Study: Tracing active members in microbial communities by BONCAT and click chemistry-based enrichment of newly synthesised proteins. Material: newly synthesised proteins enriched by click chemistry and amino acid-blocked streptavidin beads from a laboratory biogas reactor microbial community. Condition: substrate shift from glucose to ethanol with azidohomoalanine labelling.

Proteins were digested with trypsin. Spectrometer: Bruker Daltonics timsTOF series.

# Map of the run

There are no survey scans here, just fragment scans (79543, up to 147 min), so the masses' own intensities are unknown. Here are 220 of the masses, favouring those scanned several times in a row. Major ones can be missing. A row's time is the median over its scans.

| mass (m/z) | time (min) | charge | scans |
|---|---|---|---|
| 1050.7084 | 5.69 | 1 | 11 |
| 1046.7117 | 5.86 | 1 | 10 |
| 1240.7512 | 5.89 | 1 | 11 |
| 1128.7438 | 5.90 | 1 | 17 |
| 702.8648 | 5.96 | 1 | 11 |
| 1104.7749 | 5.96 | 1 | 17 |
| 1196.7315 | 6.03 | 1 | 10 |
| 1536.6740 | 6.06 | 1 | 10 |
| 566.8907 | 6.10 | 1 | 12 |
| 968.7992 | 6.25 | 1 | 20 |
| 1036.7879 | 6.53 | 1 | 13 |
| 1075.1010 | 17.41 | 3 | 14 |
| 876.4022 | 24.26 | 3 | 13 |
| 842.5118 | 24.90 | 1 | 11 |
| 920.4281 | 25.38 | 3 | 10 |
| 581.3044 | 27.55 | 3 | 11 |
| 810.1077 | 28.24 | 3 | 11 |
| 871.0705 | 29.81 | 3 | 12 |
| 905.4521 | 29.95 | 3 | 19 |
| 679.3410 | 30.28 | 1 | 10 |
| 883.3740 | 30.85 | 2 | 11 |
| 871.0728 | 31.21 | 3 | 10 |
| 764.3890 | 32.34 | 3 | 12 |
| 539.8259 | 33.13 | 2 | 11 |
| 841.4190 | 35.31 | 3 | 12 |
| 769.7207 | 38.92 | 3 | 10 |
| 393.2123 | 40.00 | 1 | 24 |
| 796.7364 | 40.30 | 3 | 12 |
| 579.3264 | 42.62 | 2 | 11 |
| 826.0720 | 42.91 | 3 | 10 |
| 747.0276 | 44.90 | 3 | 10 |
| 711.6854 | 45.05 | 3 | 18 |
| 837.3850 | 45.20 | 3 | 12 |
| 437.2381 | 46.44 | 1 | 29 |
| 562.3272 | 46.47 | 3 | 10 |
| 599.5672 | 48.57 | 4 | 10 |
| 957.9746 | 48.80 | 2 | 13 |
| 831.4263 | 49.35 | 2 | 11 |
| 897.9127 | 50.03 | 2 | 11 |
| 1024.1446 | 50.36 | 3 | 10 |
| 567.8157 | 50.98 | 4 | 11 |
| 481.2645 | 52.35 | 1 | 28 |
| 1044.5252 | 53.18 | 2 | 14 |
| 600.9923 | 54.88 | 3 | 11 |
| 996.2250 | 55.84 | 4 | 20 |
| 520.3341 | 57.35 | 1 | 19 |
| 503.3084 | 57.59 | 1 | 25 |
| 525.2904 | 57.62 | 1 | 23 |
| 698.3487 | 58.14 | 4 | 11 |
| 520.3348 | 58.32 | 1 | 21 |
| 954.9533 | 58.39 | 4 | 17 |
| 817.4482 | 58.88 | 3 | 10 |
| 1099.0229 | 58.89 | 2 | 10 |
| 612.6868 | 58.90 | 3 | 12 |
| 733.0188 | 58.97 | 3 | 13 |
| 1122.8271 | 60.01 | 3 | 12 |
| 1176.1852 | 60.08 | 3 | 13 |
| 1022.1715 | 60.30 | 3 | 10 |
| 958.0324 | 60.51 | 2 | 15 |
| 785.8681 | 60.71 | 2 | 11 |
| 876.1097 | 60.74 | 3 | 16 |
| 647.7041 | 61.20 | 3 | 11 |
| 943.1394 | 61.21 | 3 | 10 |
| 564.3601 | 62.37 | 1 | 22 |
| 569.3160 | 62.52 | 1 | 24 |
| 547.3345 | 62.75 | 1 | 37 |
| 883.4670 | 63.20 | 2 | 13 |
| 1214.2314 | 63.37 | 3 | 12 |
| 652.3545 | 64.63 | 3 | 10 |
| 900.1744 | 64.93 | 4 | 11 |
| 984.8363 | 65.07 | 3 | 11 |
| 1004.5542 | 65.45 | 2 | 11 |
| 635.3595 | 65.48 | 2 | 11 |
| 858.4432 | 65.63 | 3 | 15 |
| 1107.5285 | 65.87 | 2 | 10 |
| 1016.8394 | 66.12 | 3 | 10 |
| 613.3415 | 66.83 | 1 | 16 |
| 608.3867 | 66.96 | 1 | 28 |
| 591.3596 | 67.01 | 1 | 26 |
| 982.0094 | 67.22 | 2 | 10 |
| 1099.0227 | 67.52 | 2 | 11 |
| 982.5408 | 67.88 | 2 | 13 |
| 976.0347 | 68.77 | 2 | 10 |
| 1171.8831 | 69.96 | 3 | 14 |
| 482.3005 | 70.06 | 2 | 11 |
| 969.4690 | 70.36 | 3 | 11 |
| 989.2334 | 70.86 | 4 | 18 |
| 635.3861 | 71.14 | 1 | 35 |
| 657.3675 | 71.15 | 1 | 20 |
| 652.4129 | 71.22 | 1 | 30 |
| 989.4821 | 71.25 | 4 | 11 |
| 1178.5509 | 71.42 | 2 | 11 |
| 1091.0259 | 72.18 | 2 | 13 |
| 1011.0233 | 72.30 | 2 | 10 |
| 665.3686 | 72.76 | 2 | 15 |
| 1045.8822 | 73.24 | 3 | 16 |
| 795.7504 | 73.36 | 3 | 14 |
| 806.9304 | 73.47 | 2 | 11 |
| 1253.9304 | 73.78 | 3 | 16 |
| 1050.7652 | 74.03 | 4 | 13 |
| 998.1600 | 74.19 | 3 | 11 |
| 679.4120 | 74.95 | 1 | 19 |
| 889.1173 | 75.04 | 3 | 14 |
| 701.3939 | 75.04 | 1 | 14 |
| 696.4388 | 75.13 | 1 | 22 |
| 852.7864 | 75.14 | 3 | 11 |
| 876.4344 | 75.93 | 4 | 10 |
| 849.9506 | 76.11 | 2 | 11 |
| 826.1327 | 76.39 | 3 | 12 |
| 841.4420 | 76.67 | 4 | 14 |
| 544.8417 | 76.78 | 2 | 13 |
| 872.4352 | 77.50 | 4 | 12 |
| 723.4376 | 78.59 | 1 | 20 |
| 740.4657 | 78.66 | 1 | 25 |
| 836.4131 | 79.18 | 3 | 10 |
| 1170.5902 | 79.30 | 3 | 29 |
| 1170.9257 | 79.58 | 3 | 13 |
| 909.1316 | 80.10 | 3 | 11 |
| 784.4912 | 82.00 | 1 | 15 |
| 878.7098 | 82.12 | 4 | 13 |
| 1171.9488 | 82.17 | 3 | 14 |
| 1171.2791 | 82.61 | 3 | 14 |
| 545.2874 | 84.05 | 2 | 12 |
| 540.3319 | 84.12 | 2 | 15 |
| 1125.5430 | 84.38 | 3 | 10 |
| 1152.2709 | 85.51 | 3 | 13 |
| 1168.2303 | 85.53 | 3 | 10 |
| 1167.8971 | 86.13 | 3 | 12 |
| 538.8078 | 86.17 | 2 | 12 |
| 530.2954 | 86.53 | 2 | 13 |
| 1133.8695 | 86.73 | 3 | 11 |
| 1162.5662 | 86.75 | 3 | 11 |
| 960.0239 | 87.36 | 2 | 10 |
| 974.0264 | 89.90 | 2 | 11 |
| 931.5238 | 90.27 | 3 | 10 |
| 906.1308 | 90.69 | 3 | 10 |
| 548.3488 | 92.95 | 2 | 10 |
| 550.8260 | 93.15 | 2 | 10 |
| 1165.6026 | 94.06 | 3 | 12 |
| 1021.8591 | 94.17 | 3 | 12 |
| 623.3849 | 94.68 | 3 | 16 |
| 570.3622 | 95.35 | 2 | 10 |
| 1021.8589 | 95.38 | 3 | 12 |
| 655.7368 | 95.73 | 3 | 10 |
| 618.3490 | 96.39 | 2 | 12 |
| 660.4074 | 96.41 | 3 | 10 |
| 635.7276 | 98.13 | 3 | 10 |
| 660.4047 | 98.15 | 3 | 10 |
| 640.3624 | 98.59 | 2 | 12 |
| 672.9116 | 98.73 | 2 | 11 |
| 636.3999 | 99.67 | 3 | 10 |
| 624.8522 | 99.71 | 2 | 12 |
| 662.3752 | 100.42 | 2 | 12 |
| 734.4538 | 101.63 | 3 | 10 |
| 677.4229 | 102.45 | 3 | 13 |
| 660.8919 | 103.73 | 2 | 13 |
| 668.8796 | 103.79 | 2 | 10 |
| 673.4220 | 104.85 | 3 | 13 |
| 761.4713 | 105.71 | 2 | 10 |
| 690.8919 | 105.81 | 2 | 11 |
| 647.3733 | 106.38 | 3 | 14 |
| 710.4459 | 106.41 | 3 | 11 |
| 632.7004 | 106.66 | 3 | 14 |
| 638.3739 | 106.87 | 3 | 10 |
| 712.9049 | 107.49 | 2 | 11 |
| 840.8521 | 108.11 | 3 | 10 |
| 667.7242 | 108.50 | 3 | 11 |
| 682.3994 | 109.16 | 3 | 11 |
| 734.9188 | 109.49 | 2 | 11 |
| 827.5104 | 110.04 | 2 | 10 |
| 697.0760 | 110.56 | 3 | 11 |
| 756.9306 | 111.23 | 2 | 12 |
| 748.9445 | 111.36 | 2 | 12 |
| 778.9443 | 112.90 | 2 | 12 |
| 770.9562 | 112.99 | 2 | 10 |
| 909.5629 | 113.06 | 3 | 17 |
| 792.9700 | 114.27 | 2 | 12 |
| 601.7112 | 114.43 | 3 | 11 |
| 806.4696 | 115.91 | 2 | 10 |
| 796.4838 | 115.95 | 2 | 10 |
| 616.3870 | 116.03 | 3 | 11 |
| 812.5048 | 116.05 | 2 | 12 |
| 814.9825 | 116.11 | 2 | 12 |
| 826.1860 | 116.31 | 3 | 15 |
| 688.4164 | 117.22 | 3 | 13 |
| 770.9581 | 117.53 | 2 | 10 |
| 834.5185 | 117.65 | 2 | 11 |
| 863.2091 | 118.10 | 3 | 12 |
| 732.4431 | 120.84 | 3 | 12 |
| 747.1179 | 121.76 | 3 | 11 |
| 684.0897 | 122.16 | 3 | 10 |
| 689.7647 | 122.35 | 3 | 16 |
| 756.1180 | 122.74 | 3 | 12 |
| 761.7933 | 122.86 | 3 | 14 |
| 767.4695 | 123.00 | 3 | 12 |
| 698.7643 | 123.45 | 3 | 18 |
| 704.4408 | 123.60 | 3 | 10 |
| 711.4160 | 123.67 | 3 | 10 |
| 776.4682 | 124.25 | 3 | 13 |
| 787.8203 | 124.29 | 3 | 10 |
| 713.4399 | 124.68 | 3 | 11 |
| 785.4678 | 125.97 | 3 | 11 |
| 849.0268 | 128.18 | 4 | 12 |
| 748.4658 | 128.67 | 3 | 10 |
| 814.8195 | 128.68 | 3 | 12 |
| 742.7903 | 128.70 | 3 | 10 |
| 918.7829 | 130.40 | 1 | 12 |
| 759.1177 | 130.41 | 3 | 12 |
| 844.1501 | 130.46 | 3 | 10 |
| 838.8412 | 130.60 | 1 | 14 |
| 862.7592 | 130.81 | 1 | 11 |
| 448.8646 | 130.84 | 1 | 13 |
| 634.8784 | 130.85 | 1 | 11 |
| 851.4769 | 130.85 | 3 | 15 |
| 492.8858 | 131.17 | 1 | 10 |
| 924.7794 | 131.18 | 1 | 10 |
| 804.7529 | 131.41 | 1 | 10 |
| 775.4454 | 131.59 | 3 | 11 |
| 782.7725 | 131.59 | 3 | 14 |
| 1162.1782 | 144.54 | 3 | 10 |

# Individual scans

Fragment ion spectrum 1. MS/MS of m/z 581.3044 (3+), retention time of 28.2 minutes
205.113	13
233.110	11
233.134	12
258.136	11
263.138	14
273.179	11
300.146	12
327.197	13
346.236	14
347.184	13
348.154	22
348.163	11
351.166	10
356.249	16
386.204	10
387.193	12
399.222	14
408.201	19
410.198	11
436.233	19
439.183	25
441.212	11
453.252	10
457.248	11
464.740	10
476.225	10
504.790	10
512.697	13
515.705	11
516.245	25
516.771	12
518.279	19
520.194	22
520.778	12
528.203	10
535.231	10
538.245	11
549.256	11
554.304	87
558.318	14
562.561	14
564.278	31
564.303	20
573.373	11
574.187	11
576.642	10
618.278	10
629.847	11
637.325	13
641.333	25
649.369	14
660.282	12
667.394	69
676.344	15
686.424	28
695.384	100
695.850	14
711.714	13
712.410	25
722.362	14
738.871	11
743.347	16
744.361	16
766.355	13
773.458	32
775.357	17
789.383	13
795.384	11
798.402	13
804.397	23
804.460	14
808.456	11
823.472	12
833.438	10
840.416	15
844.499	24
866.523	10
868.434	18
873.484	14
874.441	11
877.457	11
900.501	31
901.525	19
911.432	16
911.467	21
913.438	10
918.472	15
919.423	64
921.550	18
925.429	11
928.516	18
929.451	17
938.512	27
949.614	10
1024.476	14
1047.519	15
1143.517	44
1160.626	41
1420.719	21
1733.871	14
Interpretation: QRPAEIKDYSPYFK
Confidence: 99%
Protein: Keratin, type I cytoskeletal 14 (KRT14, P02533, Homo sapiens) (or a close relative), a common contaminant
Identified fragments:
695.384  b6
554.304  y4
667.394  a6
919.423  y7
938.512  b8
641.333  y5
804.397  y6
348.154  internal YSP
436.233  b4-NH3
1047.519  y8
798.402  b13++
457.248  y3

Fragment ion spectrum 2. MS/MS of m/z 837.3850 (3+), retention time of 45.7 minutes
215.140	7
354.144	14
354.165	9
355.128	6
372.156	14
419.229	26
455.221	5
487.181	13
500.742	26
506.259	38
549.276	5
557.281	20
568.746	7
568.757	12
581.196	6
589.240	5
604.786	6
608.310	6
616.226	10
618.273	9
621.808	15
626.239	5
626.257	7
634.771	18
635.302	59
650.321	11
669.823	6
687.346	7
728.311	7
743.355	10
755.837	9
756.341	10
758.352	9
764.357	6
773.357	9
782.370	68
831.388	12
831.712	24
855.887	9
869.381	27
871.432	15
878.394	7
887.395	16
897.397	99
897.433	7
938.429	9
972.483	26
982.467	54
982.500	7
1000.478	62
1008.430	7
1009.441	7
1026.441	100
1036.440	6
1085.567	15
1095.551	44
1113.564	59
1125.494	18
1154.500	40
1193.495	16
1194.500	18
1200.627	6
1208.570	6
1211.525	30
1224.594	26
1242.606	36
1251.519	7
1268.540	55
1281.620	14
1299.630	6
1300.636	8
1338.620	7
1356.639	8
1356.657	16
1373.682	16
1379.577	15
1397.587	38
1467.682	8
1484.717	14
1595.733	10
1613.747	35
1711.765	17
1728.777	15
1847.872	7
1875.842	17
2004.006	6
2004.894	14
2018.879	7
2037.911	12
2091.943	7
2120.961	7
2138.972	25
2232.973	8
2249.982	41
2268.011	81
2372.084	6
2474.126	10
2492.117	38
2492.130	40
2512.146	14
Interpretation: EIETYHNLLEGGQEDFESSGAGK
Confidence: 99%
Protein: Keratin, type I cytoskeletal 9 (KRT9, P35527, Homo sapiens) (or a close relative), a common contaminant
Identified fragments:
1026.441  y10
897.397  y9
2268.011  y21
782.370  y8
1000.478  b8
1113.564  b9
635.302  y7
1268.540  y13
982.467  b8-H2O
1095.551  b9-H2O
2249.982  y21-H2O
1154.500  y11
1397.587  y14
506.259  y6
1242.606  b10
1613.747  b14
1211.525  y12
869.381  b7-H2O
1224.594  b10-H2O
419.229  y5
972.483  a8
500.742  b8++
2138.972  y20
831.712  p-NH3+++
557.281  b9++
1194.500  y12-NH3
1125.494  y21-H2O++
634.771  y13++
1711.765  b15-NH3
1875.842  b16
887.395  b7
621.808  b10++
1085.567  a9
1728.777  b15
1379.577  y14-H2O
372.156  internal EGGQ
1484.717  b13
2004.894  b17
1281.620  b11-H2O
831.388  p-H2O+++
2037.911  y19
650.321  b11++
756.341  y15++ isotope
1595.733  b14-H2O
755.837  y15++
618.273  b5-H2O
773.357  b6
938.429  b16++
855.887  b15-H2O++
354.165  b3-H2O
1467.682  b13-NH3
1356.639  b12
1300.636  b11 isotope
626.257  y13-NH3++
1009.441  y10-H2O isotope
2120.961  y20-H2O
1251.519  y13-NH3
1008.430  y10-H2O
568.746  y11-H2O++
2091.943  b18
215.140  a2
669.823  b12-H2O++
1299.630  b11
764.357  y8-H2O
455.221  b4-H2O

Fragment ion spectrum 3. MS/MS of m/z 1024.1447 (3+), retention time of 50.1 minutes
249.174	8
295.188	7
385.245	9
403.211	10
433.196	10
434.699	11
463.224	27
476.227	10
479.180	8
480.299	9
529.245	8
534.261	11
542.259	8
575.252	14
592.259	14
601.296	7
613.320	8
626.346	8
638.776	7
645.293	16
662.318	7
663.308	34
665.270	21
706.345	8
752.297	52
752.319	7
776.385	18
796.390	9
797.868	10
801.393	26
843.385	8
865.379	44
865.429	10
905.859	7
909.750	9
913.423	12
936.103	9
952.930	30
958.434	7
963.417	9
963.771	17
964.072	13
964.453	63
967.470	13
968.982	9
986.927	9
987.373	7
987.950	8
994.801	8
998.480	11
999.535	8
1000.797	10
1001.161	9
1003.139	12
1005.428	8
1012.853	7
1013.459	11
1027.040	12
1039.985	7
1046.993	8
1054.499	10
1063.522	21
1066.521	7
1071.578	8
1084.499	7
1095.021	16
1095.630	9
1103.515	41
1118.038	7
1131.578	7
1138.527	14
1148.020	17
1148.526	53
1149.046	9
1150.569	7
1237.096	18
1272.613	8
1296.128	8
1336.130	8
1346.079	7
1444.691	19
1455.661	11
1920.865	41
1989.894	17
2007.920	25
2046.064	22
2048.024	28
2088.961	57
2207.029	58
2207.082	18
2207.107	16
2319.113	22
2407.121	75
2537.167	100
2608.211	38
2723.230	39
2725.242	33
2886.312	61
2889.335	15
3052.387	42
Interpretation: ALYDAELSQM[+15.9949]QTHISDTSVVLSM[+15.9949]DNNR
Confidence: 99%
Protein: Keratin, type II cytoskeletal 6B (KRT6B, P04259, Homo sapiens) (or a close relative), a common contaminant
Identified fragments:
2537.167  y22
964.453  y8
2886.312  y25
2088.961  b19-H2O
752.297  y6
865.379  y7
1103.515  b20++
1920.865  b17
2723.230  y24
2608.211  y23
663.308  b6
463.224  b4
2007.920  b18
2319.113  b21
1063.522  y9
665.270  y5
776.385  b7
1989.894  b18-H2O
1148.020  y20++
645.293  b6-H2O
1095.021  b20-NH3++
1138.527  b10
534.261  b5
433.196  y7++
403.211  y3
843.385  y15-H2O++
479.180  internal YDAE
958.434  y17-NH3++
1150.569  y10

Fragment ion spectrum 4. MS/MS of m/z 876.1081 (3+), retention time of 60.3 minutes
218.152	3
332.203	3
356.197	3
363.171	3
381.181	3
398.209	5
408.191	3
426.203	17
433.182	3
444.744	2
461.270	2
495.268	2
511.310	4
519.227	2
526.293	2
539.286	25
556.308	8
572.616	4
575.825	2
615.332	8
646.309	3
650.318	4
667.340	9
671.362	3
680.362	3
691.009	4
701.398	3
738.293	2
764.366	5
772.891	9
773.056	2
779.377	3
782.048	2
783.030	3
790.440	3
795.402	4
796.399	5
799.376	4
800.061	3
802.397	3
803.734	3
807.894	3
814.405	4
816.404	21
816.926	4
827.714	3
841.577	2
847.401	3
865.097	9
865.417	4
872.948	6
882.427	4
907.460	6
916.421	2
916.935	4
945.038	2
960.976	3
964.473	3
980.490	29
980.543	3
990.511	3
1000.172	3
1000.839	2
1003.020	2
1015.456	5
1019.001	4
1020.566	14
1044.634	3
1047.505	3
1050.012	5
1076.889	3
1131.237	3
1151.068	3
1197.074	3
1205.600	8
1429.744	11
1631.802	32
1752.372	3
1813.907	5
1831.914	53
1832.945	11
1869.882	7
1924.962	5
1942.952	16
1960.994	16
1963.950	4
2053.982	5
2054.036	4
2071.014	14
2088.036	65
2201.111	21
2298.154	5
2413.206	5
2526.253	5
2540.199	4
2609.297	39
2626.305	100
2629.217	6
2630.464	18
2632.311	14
Interpretation: [-17.0265]-QISNLQQSISDAEQRGENALKDAK
Confidence: 99%
Protein: Keratin, type II cytoskeletal 1 (KRT1, P04264, Homo sapiens) (or a close relative), a common contaminant
Identified fragments:
2626.305  p
2088.036  y19
1831.914  y17
1631.802  y15
980.490  y18++
539.286  b5
2201.111  y20
816.404  y15++
426.203  b4
1942.952  y18-NH3
2071.014  y19-NH3
1429.744  y13
772.891  y14++
667.340  b6
615.332  y11++
872.948  y16++
907.460  y17-H2O++
1813.907  y17-H2O
764.366  y14-NH3++
2298.154  y21-NH3
795.402  b7
882.427  b8
650.318  b6-NH3
865.417  b8-NH3
807.894  y15-NH3++
218.152  y2
408.191  b4-H2O
461.270  y4
444.744  y8++

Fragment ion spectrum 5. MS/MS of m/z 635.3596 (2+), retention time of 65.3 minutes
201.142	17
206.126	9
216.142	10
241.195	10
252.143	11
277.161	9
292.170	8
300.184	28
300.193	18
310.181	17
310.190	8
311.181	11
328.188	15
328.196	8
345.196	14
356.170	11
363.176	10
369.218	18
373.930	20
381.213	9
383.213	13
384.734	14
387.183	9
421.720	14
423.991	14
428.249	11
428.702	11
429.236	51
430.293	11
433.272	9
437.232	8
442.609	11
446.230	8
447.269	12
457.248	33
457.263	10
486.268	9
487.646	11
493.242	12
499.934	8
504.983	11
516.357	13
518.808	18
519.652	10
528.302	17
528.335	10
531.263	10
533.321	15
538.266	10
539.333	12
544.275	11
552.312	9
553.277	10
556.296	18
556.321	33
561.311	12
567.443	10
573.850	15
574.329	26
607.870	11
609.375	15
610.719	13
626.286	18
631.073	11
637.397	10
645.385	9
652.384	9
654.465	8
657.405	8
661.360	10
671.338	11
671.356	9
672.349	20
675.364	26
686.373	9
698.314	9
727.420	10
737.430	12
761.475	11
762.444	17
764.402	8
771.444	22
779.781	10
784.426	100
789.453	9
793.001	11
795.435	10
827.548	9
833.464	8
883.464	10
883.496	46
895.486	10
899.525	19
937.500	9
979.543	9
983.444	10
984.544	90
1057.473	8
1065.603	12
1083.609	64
Interpretation: SVVTVIDVFYK
Confidence: 99%
Protein: Filaggrin-2 (FLG2, Q5D862, Homo sapiens), a common contaminant
Identified fragments:
784.426  y6
984.544  y8
1083.609  y9
429.236  internal TVID
883.496  y7
556.321  y4
457.248  y3
300.193  internal VVT
369.218  b4-H2O
310.181  y2
328.188  internal VID
1065.603  y9-H2O
671.338  y5

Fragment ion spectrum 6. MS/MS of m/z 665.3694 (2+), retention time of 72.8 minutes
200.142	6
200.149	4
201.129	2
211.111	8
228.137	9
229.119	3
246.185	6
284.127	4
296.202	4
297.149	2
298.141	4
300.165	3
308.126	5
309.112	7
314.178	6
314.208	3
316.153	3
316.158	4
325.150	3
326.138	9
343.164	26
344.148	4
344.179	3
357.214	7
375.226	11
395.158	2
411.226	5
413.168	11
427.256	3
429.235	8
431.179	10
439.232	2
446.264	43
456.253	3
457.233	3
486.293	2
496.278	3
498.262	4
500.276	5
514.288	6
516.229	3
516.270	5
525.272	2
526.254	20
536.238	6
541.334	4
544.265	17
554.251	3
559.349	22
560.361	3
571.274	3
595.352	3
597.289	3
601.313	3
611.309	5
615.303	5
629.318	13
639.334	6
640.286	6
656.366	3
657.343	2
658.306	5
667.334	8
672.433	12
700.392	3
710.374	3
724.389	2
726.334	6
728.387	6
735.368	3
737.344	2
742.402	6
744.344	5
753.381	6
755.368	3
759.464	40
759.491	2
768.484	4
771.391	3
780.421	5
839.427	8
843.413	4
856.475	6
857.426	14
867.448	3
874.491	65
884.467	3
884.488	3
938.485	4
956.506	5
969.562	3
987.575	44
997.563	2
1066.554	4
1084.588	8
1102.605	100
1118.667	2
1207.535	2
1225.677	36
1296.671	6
Interpretation: NLDLDSIIAEVK
Confidence: 99%
Protein: Keratin, type II cytoskeletal 2 epidermal (KRT2, P35908, Homo sapiens) (or a close relative), a common contaminant
Identified fragments:
1102.605  y10
874.491  y8
987.575  y9
446.264  y4
759.464  y7
343.164  b3
559.349  y5
672.433  y6
375.226  y3
431.179  internal DLDS
326.138  b3-NH3
228.137  b2
211.111  b2-NH3
429.235  y4-NH3
1084.588  y10-H2O
357.214  y3-H2O
856.475  y8-H2O
200.142  a2
753.381  b7-H2O
246.185  y2
658.306  b6
344.148  internal DLD
938.485  b9-NH3
298.141  internal LDS-H2O
541.334  y5-H2O
1066.554  b10-H2O
427.256  internal IIAE
456.253  b4
571.274  b5
771.391  b7
457.233  internal LDLD
325.150  b3-H2O
969.562  y9-H2O
867.448  b8-NH3
884.467  b8
656.366  p-H2O++
554.251  b5-NH3
314.208  internal SII
316.153  internal LDS
229.119  internal LD

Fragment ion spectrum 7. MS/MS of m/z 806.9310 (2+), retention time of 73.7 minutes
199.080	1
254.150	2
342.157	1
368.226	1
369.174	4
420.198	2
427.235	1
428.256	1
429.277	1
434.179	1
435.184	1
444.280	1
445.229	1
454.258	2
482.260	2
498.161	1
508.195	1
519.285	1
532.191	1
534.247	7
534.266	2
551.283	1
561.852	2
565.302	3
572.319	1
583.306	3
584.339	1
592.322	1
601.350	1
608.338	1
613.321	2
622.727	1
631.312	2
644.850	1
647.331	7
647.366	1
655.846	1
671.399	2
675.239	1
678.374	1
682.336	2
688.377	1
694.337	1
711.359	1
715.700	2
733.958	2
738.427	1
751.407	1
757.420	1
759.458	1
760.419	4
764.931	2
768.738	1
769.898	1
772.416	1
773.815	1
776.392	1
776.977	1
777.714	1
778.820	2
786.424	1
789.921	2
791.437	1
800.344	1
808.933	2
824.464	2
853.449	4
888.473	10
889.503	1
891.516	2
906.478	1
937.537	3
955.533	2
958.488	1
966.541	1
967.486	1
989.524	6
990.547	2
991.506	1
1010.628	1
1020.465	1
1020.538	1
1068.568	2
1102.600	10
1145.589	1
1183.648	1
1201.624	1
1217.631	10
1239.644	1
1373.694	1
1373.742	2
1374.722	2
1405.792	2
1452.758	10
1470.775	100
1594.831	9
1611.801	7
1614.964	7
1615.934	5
Interpretation: AAPGVDLTQLLNNMR
Confidence: 99%
Protein: Keratin, type I cytoskeletal 10 (KRT10, P13645, Homo sapiens) (or a close relative), a common contaminant
Identified fragments:
1470.775  y13
1452.758  y13-H2O
1102.600  y9
1217.631  y10
888.473  y7
534.247  y4
647.331  y5
989.524  y8
760.419  y6
853.449  b9
583.306  internal PGVDLT
1373.742  y12
254.150  internal PGV
420.198  y3
482.260  internal PGVDL
966.541  b10

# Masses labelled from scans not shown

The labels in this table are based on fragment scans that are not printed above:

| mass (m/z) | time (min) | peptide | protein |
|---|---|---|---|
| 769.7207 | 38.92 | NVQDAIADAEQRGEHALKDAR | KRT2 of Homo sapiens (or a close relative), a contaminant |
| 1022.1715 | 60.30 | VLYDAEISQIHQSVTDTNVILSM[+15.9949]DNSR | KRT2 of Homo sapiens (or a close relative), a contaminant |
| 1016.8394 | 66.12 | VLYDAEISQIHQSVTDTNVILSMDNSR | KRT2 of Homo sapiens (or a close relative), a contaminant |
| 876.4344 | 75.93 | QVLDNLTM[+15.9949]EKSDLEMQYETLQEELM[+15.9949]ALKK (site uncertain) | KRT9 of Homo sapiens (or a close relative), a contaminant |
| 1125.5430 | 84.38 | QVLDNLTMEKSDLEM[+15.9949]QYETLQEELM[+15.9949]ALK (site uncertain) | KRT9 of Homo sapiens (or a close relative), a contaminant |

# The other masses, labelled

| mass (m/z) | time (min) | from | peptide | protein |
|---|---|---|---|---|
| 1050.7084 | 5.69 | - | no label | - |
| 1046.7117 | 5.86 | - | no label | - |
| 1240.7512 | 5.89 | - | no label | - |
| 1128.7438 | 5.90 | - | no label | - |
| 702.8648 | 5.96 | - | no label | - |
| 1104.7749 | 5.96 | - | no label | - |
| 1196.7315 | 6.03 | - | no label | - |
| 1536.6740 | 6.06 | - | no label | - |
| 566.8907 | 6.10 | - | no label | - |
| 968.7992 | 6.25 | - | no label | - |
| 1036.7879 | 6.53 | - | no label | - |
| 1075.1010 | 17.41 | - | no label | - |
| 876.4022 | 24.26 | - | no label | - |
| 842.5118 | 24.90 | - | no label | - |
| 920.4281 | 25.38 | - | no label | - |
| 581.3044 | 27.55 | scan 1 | QRPAEIKDYSPYFK | KRT14 of Homo sapiens (or a close relative), a contaminant |
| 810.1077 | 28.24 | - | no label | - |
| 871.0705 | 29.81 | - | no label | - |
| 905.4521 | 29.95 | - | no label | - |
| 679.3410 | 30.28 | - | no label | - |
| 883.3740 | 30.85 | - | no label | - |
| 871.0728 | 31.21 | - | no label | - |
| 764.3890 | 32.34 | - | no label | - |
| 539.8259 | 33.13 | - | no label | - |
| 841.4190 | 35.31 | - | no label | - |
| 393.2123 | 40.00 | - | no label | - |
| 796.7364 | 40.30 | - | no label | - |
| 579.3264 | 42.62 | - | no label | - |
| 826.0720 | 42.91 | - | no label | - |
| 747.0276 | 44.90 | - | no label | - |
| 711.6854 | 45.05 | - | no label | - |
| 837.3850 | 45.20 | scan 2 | EIETYHNLLEGGQEDFESSGAGK | KRT9 of Homo sapiens (or a close relative), a contaminant |
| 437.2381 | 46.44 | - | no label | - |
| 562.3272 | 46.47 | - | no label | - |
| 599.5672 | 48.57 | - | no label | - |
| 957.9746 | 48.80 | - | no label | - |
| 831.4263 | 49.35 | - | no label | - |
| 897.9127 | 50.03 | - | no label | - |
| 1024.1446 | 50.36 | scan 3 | ALYDAELSQM[+15.9949]QTHISDTSVVLSM[+15.9949]DNNR | KRT6B of Homo sapiens (or a close relative), a contaminant |
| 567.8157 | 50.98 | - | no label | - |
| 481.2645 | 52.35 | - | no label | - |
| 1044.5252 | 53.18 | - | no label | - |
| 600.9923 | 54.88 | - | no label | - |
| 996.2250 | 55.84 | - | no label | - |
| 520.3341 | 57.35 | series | likely a PEG-type polymer or detergent, in a series 44.026 Da apart in neutral mass | - |
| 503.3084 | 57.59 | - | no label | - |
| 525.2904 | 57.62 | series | likely a PEG-type polymer or detergent, in a series 44.026 Da apart in neutral mass | - |
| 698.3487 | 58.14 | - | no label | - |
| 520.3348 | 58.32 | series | likely a PEG-type polymer or detergent, in a series 44.026 Da apart in neutral mass | - |
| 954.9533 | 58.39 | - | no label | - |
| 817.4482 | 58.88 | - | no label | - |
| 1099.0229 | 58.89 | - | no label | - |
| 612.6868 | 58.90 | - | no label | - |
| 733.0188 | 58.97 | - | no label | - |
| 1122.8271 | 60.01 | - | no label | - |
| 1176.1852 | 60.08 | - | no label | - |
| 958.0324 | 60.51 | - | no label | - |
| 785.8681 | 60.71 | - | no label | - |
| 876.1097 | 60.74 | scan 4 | [-17.0265]-QISNLQQSISDAEQRGENALKDAK | KRT1 of Homo sapiens (or a close relative), a contaminant |
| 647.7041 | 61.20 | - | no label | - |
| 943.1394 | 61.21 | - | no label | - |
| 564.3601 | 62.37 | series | likely a PEG-type polymer or detergent, in a series 44.026 Da apart in neutral mass | - |
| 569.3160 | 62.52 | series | likely a PEG-type polymer or detergent, in a series 44.026 Da apart in neutral mass | - |
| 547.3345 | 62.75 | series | likely a PEG-type polymer or detergent, in a series 44.026 Da apart in neutral mass | - |
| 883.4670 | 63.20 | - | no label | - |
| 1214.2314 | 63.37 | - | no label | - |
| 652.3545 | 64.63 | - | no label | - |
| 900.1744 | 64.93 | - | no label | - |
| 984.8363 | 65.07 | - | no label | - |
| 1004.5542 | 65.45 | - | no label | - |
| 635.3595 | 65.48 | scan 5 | SVVTVIDVFYK | FLG2 of Homo sapiens, a contaminant |
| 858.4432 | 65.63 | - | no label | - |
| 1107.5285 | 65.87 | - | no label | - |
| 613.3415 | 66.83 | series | likely a PEG-type polymer or detergent, in a series 44.026 Da apart in neutral mass | - |
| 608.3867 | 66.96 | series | likely a PEG-type polymer or detergent, in a series 44.026 Da apart in neutral mass | - |
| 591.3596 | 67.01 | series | likely a PEG-type polymer or detergent, in a series 44.026 Da apart in neutral mass | - |
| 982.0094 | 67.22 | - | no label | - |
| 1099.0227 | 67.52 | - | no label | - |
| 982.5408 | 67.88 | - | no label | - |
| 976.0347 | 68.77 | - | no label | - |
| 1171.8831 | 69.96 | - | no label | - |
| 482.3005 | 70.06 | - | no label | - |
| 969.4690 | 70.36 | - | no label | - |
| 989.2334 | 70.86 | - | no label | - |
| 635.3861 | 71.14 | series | likely a PEG-type polymer or detergent, in a series 44.026 Da apart in neutral mass | - |
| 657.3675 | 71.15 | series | likely a PEG-type polymer or detergent, in a series 44.026 Da apart in neutral mass | - |
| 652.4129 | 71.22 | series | likely a PEG-type polymer or detergent, in a series 44.026 Da apart in neutral mass | - |
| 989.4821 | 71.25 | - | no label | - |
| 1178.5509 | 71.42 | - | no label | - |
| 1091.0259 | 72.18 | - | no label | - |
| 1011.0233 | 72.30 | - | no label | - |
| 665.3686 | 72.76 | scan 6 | NLDLDSIIAEVK | KRT2 of Homo sapiens (or a close relative), a contaminant |
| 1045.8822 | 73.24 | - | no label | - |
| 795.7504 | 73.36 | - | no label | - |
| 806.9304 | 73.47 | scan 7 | AAPGVDLTQLLNNMR | KRT10 of Homo sapiens (or a close relative), a contaminant |
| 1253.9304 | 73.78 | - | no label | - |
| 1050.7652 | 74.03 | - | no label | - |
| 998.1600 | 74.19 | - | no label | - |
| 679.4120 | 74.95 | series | likely a PEG-type polymer or detergent, in a series 44.026 Da apart in neutral mass | - |
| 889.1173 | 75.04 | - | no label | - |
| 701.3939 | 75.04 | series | likely a PEG-type polymer or detergent, in a series 44.026 Da apart in neutral mass | - |
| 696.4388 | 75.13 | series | likely a PEG-type polymer or detergent, in a series 44.026 Da apart in neutral mass | - |
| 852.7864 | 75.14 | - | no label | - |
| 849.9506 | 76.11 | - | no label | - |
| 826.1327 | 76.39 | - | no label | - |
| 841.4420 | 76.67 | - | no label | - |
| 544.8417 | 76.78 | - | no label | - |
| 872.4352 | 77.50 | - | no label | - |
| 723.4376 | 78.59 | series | likely a PEG-type polymer or detergent, in a series 44.026 Da apart in neutral mass | - |
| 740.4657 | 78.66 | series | likely a PEG-type polymer or detergent, in a series 44.026 Da apart in neutral mass | - |
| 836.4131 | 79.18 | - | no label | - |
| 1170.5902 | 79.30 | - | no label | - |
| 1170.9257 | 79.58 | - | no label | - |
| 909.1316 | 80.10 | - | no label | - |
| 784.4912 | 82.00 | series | likely a PEG-type polymer or detergent, in a series 44.026 Da apart in neutral mass | - |
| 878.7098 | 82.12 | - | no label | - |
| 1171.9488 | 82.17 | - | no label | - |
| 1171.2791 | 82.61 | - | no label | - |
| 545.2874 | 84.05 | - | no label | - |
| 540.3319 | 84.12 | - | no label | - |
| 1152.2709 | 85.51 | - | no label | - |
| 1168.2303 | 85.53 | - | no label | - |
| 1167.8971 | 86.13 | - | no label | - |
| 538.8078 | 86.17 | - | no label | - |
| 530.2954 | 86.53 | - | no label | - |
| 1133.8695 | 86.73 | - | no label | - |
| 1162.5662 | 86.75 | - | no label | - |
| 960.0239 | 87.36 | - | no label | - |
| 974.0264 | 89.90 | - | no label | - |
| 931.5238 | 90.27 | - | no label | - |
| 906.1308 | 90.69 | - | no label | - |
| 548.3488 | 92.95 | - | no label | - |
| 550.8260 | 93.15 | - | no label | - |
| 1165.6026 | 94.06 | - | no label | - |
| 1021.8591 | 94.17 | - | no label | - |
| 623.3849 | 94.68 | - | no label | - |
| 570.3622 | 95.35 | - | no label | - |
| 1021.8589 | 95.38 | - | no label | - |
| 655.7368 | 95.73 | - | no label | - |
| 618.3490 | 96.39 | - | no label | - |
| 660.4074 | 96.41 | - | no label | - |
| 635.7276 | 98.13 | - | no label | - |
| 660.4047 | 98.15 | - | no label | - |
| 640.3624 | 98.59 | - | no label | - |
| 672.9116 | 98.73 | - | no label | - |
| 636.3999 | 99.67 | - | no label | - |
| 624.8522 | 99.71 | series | likely a PEG-type polymer or detergent, in a series 44.026 Da apart in neutral mass | - |
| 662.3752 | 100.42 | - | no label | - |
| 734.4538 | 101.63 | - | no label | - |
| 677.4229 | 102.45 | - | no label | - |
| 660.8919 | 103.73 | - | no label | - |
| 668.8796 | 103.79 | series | likely a PEG-type polymer or detergent, in a series 44.026 Da apart in neutral mass | - |
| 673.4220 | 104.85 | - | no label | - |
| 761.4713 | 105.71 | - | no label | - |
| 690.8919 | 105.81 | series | likely a PEG-type polymer or detergent, in a series 44.026 Da apart in neutral mass | - |
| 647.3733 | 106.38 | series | likely a PEG-type polymer or detergent, in a series 44.026 Da apart in neutral mass | - |
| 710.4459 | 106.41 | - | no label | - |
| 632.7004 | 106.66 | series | likely a PEG-type polymer or detergent, in a series 44.026 Da apart in neutral mass | - |
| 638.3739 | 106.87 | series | likely a PEG-type polymer or detergent, in a series 44.026 Da apart in neutral mass | - |
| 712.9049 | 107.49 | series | likely a PEG-type polymer or detergent, in a series 44.026 Da apart in neutral mass | - |
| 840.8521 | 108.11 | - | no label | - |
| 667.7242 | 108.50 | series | likely a PEG-type polymer or detergent, in a series 44.026 Da apart in neutral mass | - |
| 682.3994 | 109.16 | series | likely a PEG-type polymer or detergent, in a series 44.026 Da apart in neutral mass | - |
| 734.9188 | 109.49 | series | likely a PEG-type polymer or detergent, in a series 44.026 Da apart in neutral mass | - |
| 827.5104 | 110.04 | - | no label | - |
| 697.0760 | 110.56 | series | likely a PEG-type polymer or detergent, in a series 44.026 Da apart in neutral mass | - |
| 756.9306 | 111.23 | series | likely a PEG-type polymer or detergent, in a series 44.026 Da apart in neutral mass | - |
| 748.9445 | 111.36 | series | likely a PEG-type polymer or detergent, in a series 44.026 Da apart in neutral mass | - |
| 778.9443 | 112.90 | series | likely a PEG-type polymer or detergent, in a series 44.026 Da apart in neutral mass | - |
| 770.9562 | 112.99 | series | likely a PEG-type polymer or detergent, in a series 44.026 Da apart in neutral mass | - |
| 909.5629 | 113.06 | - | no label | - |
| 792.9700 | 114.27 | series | likely a PEG-type polymer or detergent, in a series 44.026 Da apart in neutral mass | - |
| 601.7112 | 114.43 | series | likely a PEG-type polymer or detergent, in a series 44.026 Da apart in neutral mass | - |
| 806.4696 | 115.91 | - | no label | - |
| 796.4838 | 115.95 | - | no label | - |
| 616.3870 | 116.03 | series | likely a PEG-type polymer or detergent, in a series 44.026 Da apart in neutral mass | - |
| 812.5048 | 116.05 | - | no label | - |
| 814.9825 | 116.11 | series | likely a PEG-type polymer or detergent, in a series 44.026 Da apart in neutral mass | - |
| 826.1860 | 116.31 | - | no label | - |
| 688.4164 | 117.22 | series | likely a PEG-type polymer or detergent, in a series 44.026 Da apart in neutral mass | - |
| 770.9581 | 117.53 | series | likely a PEG-type polymer or detergent, in a series 44.026 Da apart in neutral mass | - |
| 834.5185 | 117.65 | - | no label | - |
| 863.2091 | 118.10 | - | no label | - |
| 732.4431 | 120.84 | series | likely a PEG-type polymer or detergent, in a series 44.026 Da apart in neutral mass | - |
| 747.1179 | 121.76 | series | likely a PEG-type polymer or detergent, in a series 44.026 Da apart in neutral mass | - |
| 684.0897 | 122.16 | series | likely a PEG-type polymer or detergent, in a series 44.026 Da apart in neutral mass | - |
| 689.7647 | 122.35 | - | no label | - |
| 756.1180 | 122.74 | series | likely a PEG-type polymer or detergent, in a series 44.026 Da apart in neutral mass | - |
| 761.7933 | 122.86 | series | likely a PEG-type polymer or detergent, in a series 44.026 Da apart in neutral mass | - |
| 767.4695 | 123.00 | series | likely a PEG-type polymer or detergent, in a series 44.026 Da apart in neutral mass | - |
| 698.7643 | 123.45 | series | likely a PEG-type polymer or detergent, in a series 44.026 Da apart in neutral mass | - |
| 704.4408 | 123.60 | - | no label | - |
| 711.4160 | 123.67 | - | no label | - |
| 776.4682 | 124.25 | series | likely a PEG-type polymer or detergent, in a series 44.026 Da apart in neutral mass | - |
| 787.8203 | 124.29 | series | likely a PEG-type polymer or detergent, in a series 44.026 Da apart in neutral mass | - |
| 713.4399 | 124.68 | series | likely a PEG-type polymer or detergent, in a series 44.026 Da apart in neutral mass | - |
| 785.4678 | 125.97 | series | likely a PEG-type polymer or detergent, in a series 44.026 Da apart in neutral mass | - |
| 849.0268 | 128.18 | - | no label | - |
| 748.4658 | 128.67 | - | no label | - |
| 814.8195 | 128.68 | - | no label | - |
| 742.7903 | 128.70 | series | likely a PEG-type polymer or detergent, in a series 44.026 Da apart in neutral mass | - |
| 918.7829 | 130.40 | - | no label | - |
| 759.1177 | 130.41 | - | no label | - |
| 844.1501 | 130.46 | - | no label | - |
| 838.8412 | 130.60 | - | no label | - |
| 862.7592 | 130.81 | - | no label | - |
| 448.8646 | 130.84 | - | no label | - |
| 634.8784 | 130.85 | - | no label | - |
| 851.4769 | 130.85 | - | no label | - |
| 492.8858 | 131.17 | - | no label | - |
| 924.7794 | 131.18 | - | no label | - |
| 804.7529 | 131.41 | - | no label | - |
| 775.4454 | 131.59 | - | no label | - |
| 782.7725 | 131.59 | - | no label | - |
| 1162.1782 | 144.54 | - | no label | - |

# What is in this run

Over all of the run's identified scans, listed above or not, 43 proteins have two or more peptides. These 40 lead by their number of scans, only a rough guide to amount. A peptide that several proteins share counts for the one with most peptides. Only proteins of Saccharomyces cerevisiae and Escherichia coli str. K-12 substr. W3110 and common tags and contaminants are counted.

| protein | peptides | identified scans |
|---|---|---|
| Keratin, type I cytoskeletal 9 (KRT9, P35527, Homo sapiens), a common contaminant | 78 | 989 |
| Keratin, type II cytoskeletal 1 (KRT1, P04264, Homo sapiens), a common contaminant | 78 | 599 |
| Keratin, type I cytoskeletal 10 (KRT10, P13645, Homo sapiens), a common contaminant | 64 | 566 |
| Keratin, type II cytoskeletal 2 epidermal (KRT2, P35908, Homo sapiens), a common contaminant | 60 | 441 |
| Keratin, type I cytoskeletal 14 (KRT14, P02533, Homo sapiens), a common contaminant | 37 | 205 |
| Keratin, type I cytoskeletal 16 (KRT16, P08779, Homo sapiens), a common contaminant | 23 | 85 |
| Streptavidin (P22629, Streptomyces avidinii), a common contaminant | 11 | 71 |
| Keratin, type II cytoskeletal 5 (KRT5, P13647, Homo sapiens), a common contaminant | 26 | 55 |
| Keratin, type II cytoskeletal 6B (KRT6B, P04259, Homo sapiens), a common contaminant | 14 | 44 |
| Glutamine-binding periplasmic protein (glnH, P0AEQ5, Escherichia coli) | 6 | 41 |
| Desmoglein-1 (DSG1, Q02413, Homo sapiens), a common contaminant | 8 | 35 |
| Chaperonin GroEL (groEL, P0A6F7, Escherichia coli) | 9 | 31 |
| Elongation factor Tu (tufA, P0A6N3, Escherichia coli) | 11 | 29 |
| Trypsin (P00761, Sus scrofa), a common contaminant | 8 | 19 |
| Keratin, type I cytoskeletal 17 (KRT17, Q04695, Homo sapiens), a common contaminant | 7 | 19 |
| Filaggrin-2 (FLG2, Q5D862, Homo sapiens), a common contaminant | 3 | 11 |
| Ribose import binding protein RbsB (rbsB, P02925, Escherichia coli) | 3 | 10 |
| Chaperone protein DnaK (dnaK, P0A6Z0, Escherichia coli) | 5 | 9 |
| Dermcidin (DCD, P81605, Homo sapiens), a common contaminant | 4 | 9 |
| Hornerin (HRNR, Q86YZ3, Homo sapiens), a common contaminant | 3 | 9 |
| Enolase (eno, P0A6Q1, Escherichia coli) | 5 | 7 |
| Keratin, type II cytoskeletal 6A (KRT6A, P02538, Homo sapiens), a common contaminant | 3 | 7 |
| Small ribosomal subunit protein uS3 (rpsC, P0A7V5, Escherichia coli) | 2 | 6 |
| PTS system glucose-specific EIIA component (crr, P69783, Escherichia coli) | 4 | 5 |
| Autonomous glycyl radical cofactor (grcA, P68067, Escherichia coli) | 3 | 5 |
| Major outer membrane lipoprotein Lpp (lpp, P69778, Escherichia coli) | 2 | 5 |
| ATP synthase subunit beta, mitochondrial (ATP2, P00830, Saccharomyces cerevisiae) | 2 | 5 |
| Tryptophanase (tnaA, P0A853, Escherichia coli) | 2 | 5 |
| Formate acetyltransferase 1 (pflB, P09373, Escherichia coli) | 4 | 4 |
| Chaperone protein ClpB (clpB, P63285, Escherichia coli) | 3 | 4 |
| ATP synthase subunit beta (atpD, P0ABB6, Escherichia coli) | 3 | 4 |
| Small ribosomal subunit protein bS20 (rpsT, P0A7U9, Escherichia coli) | 2 | 4 |
| Elongation factor Tu, mitochondrial (TUF1, P02992, Saccharomyces cerevisiae) | 2 | 4 |
| Glyceraldehyde-3-phosphate dehydrogenase A (gapA, P0A9B4, Escherichia coli) | 3 | 3 |
| NAD(P)H dehydrogenase (quinone) (wrbA, P0A8G6, Escherichia coli) | 3 | 3 |
| Uncharacterized protein YqjD (yqjD, P64583, Escherichia coli) | 2 | 3 |
| Large ribosomal subunit protein uL11 (rplK, P0A7J9, Escherichia coli) | 2 | 3 |
| Intermembrane phospholipid transport system binding protein MlaC (mlaC, P0ADV7, Escherichia coli) | 2 | 3 |
| Small ribosomal subunit protein uS5 (rpsE, P0A7W3, Escherichia coli) | 2 | 2 |
| Large ribosomal subunit protein uL1 (rplA, P0A7L2, Escherichia coli) | 2 | 2 |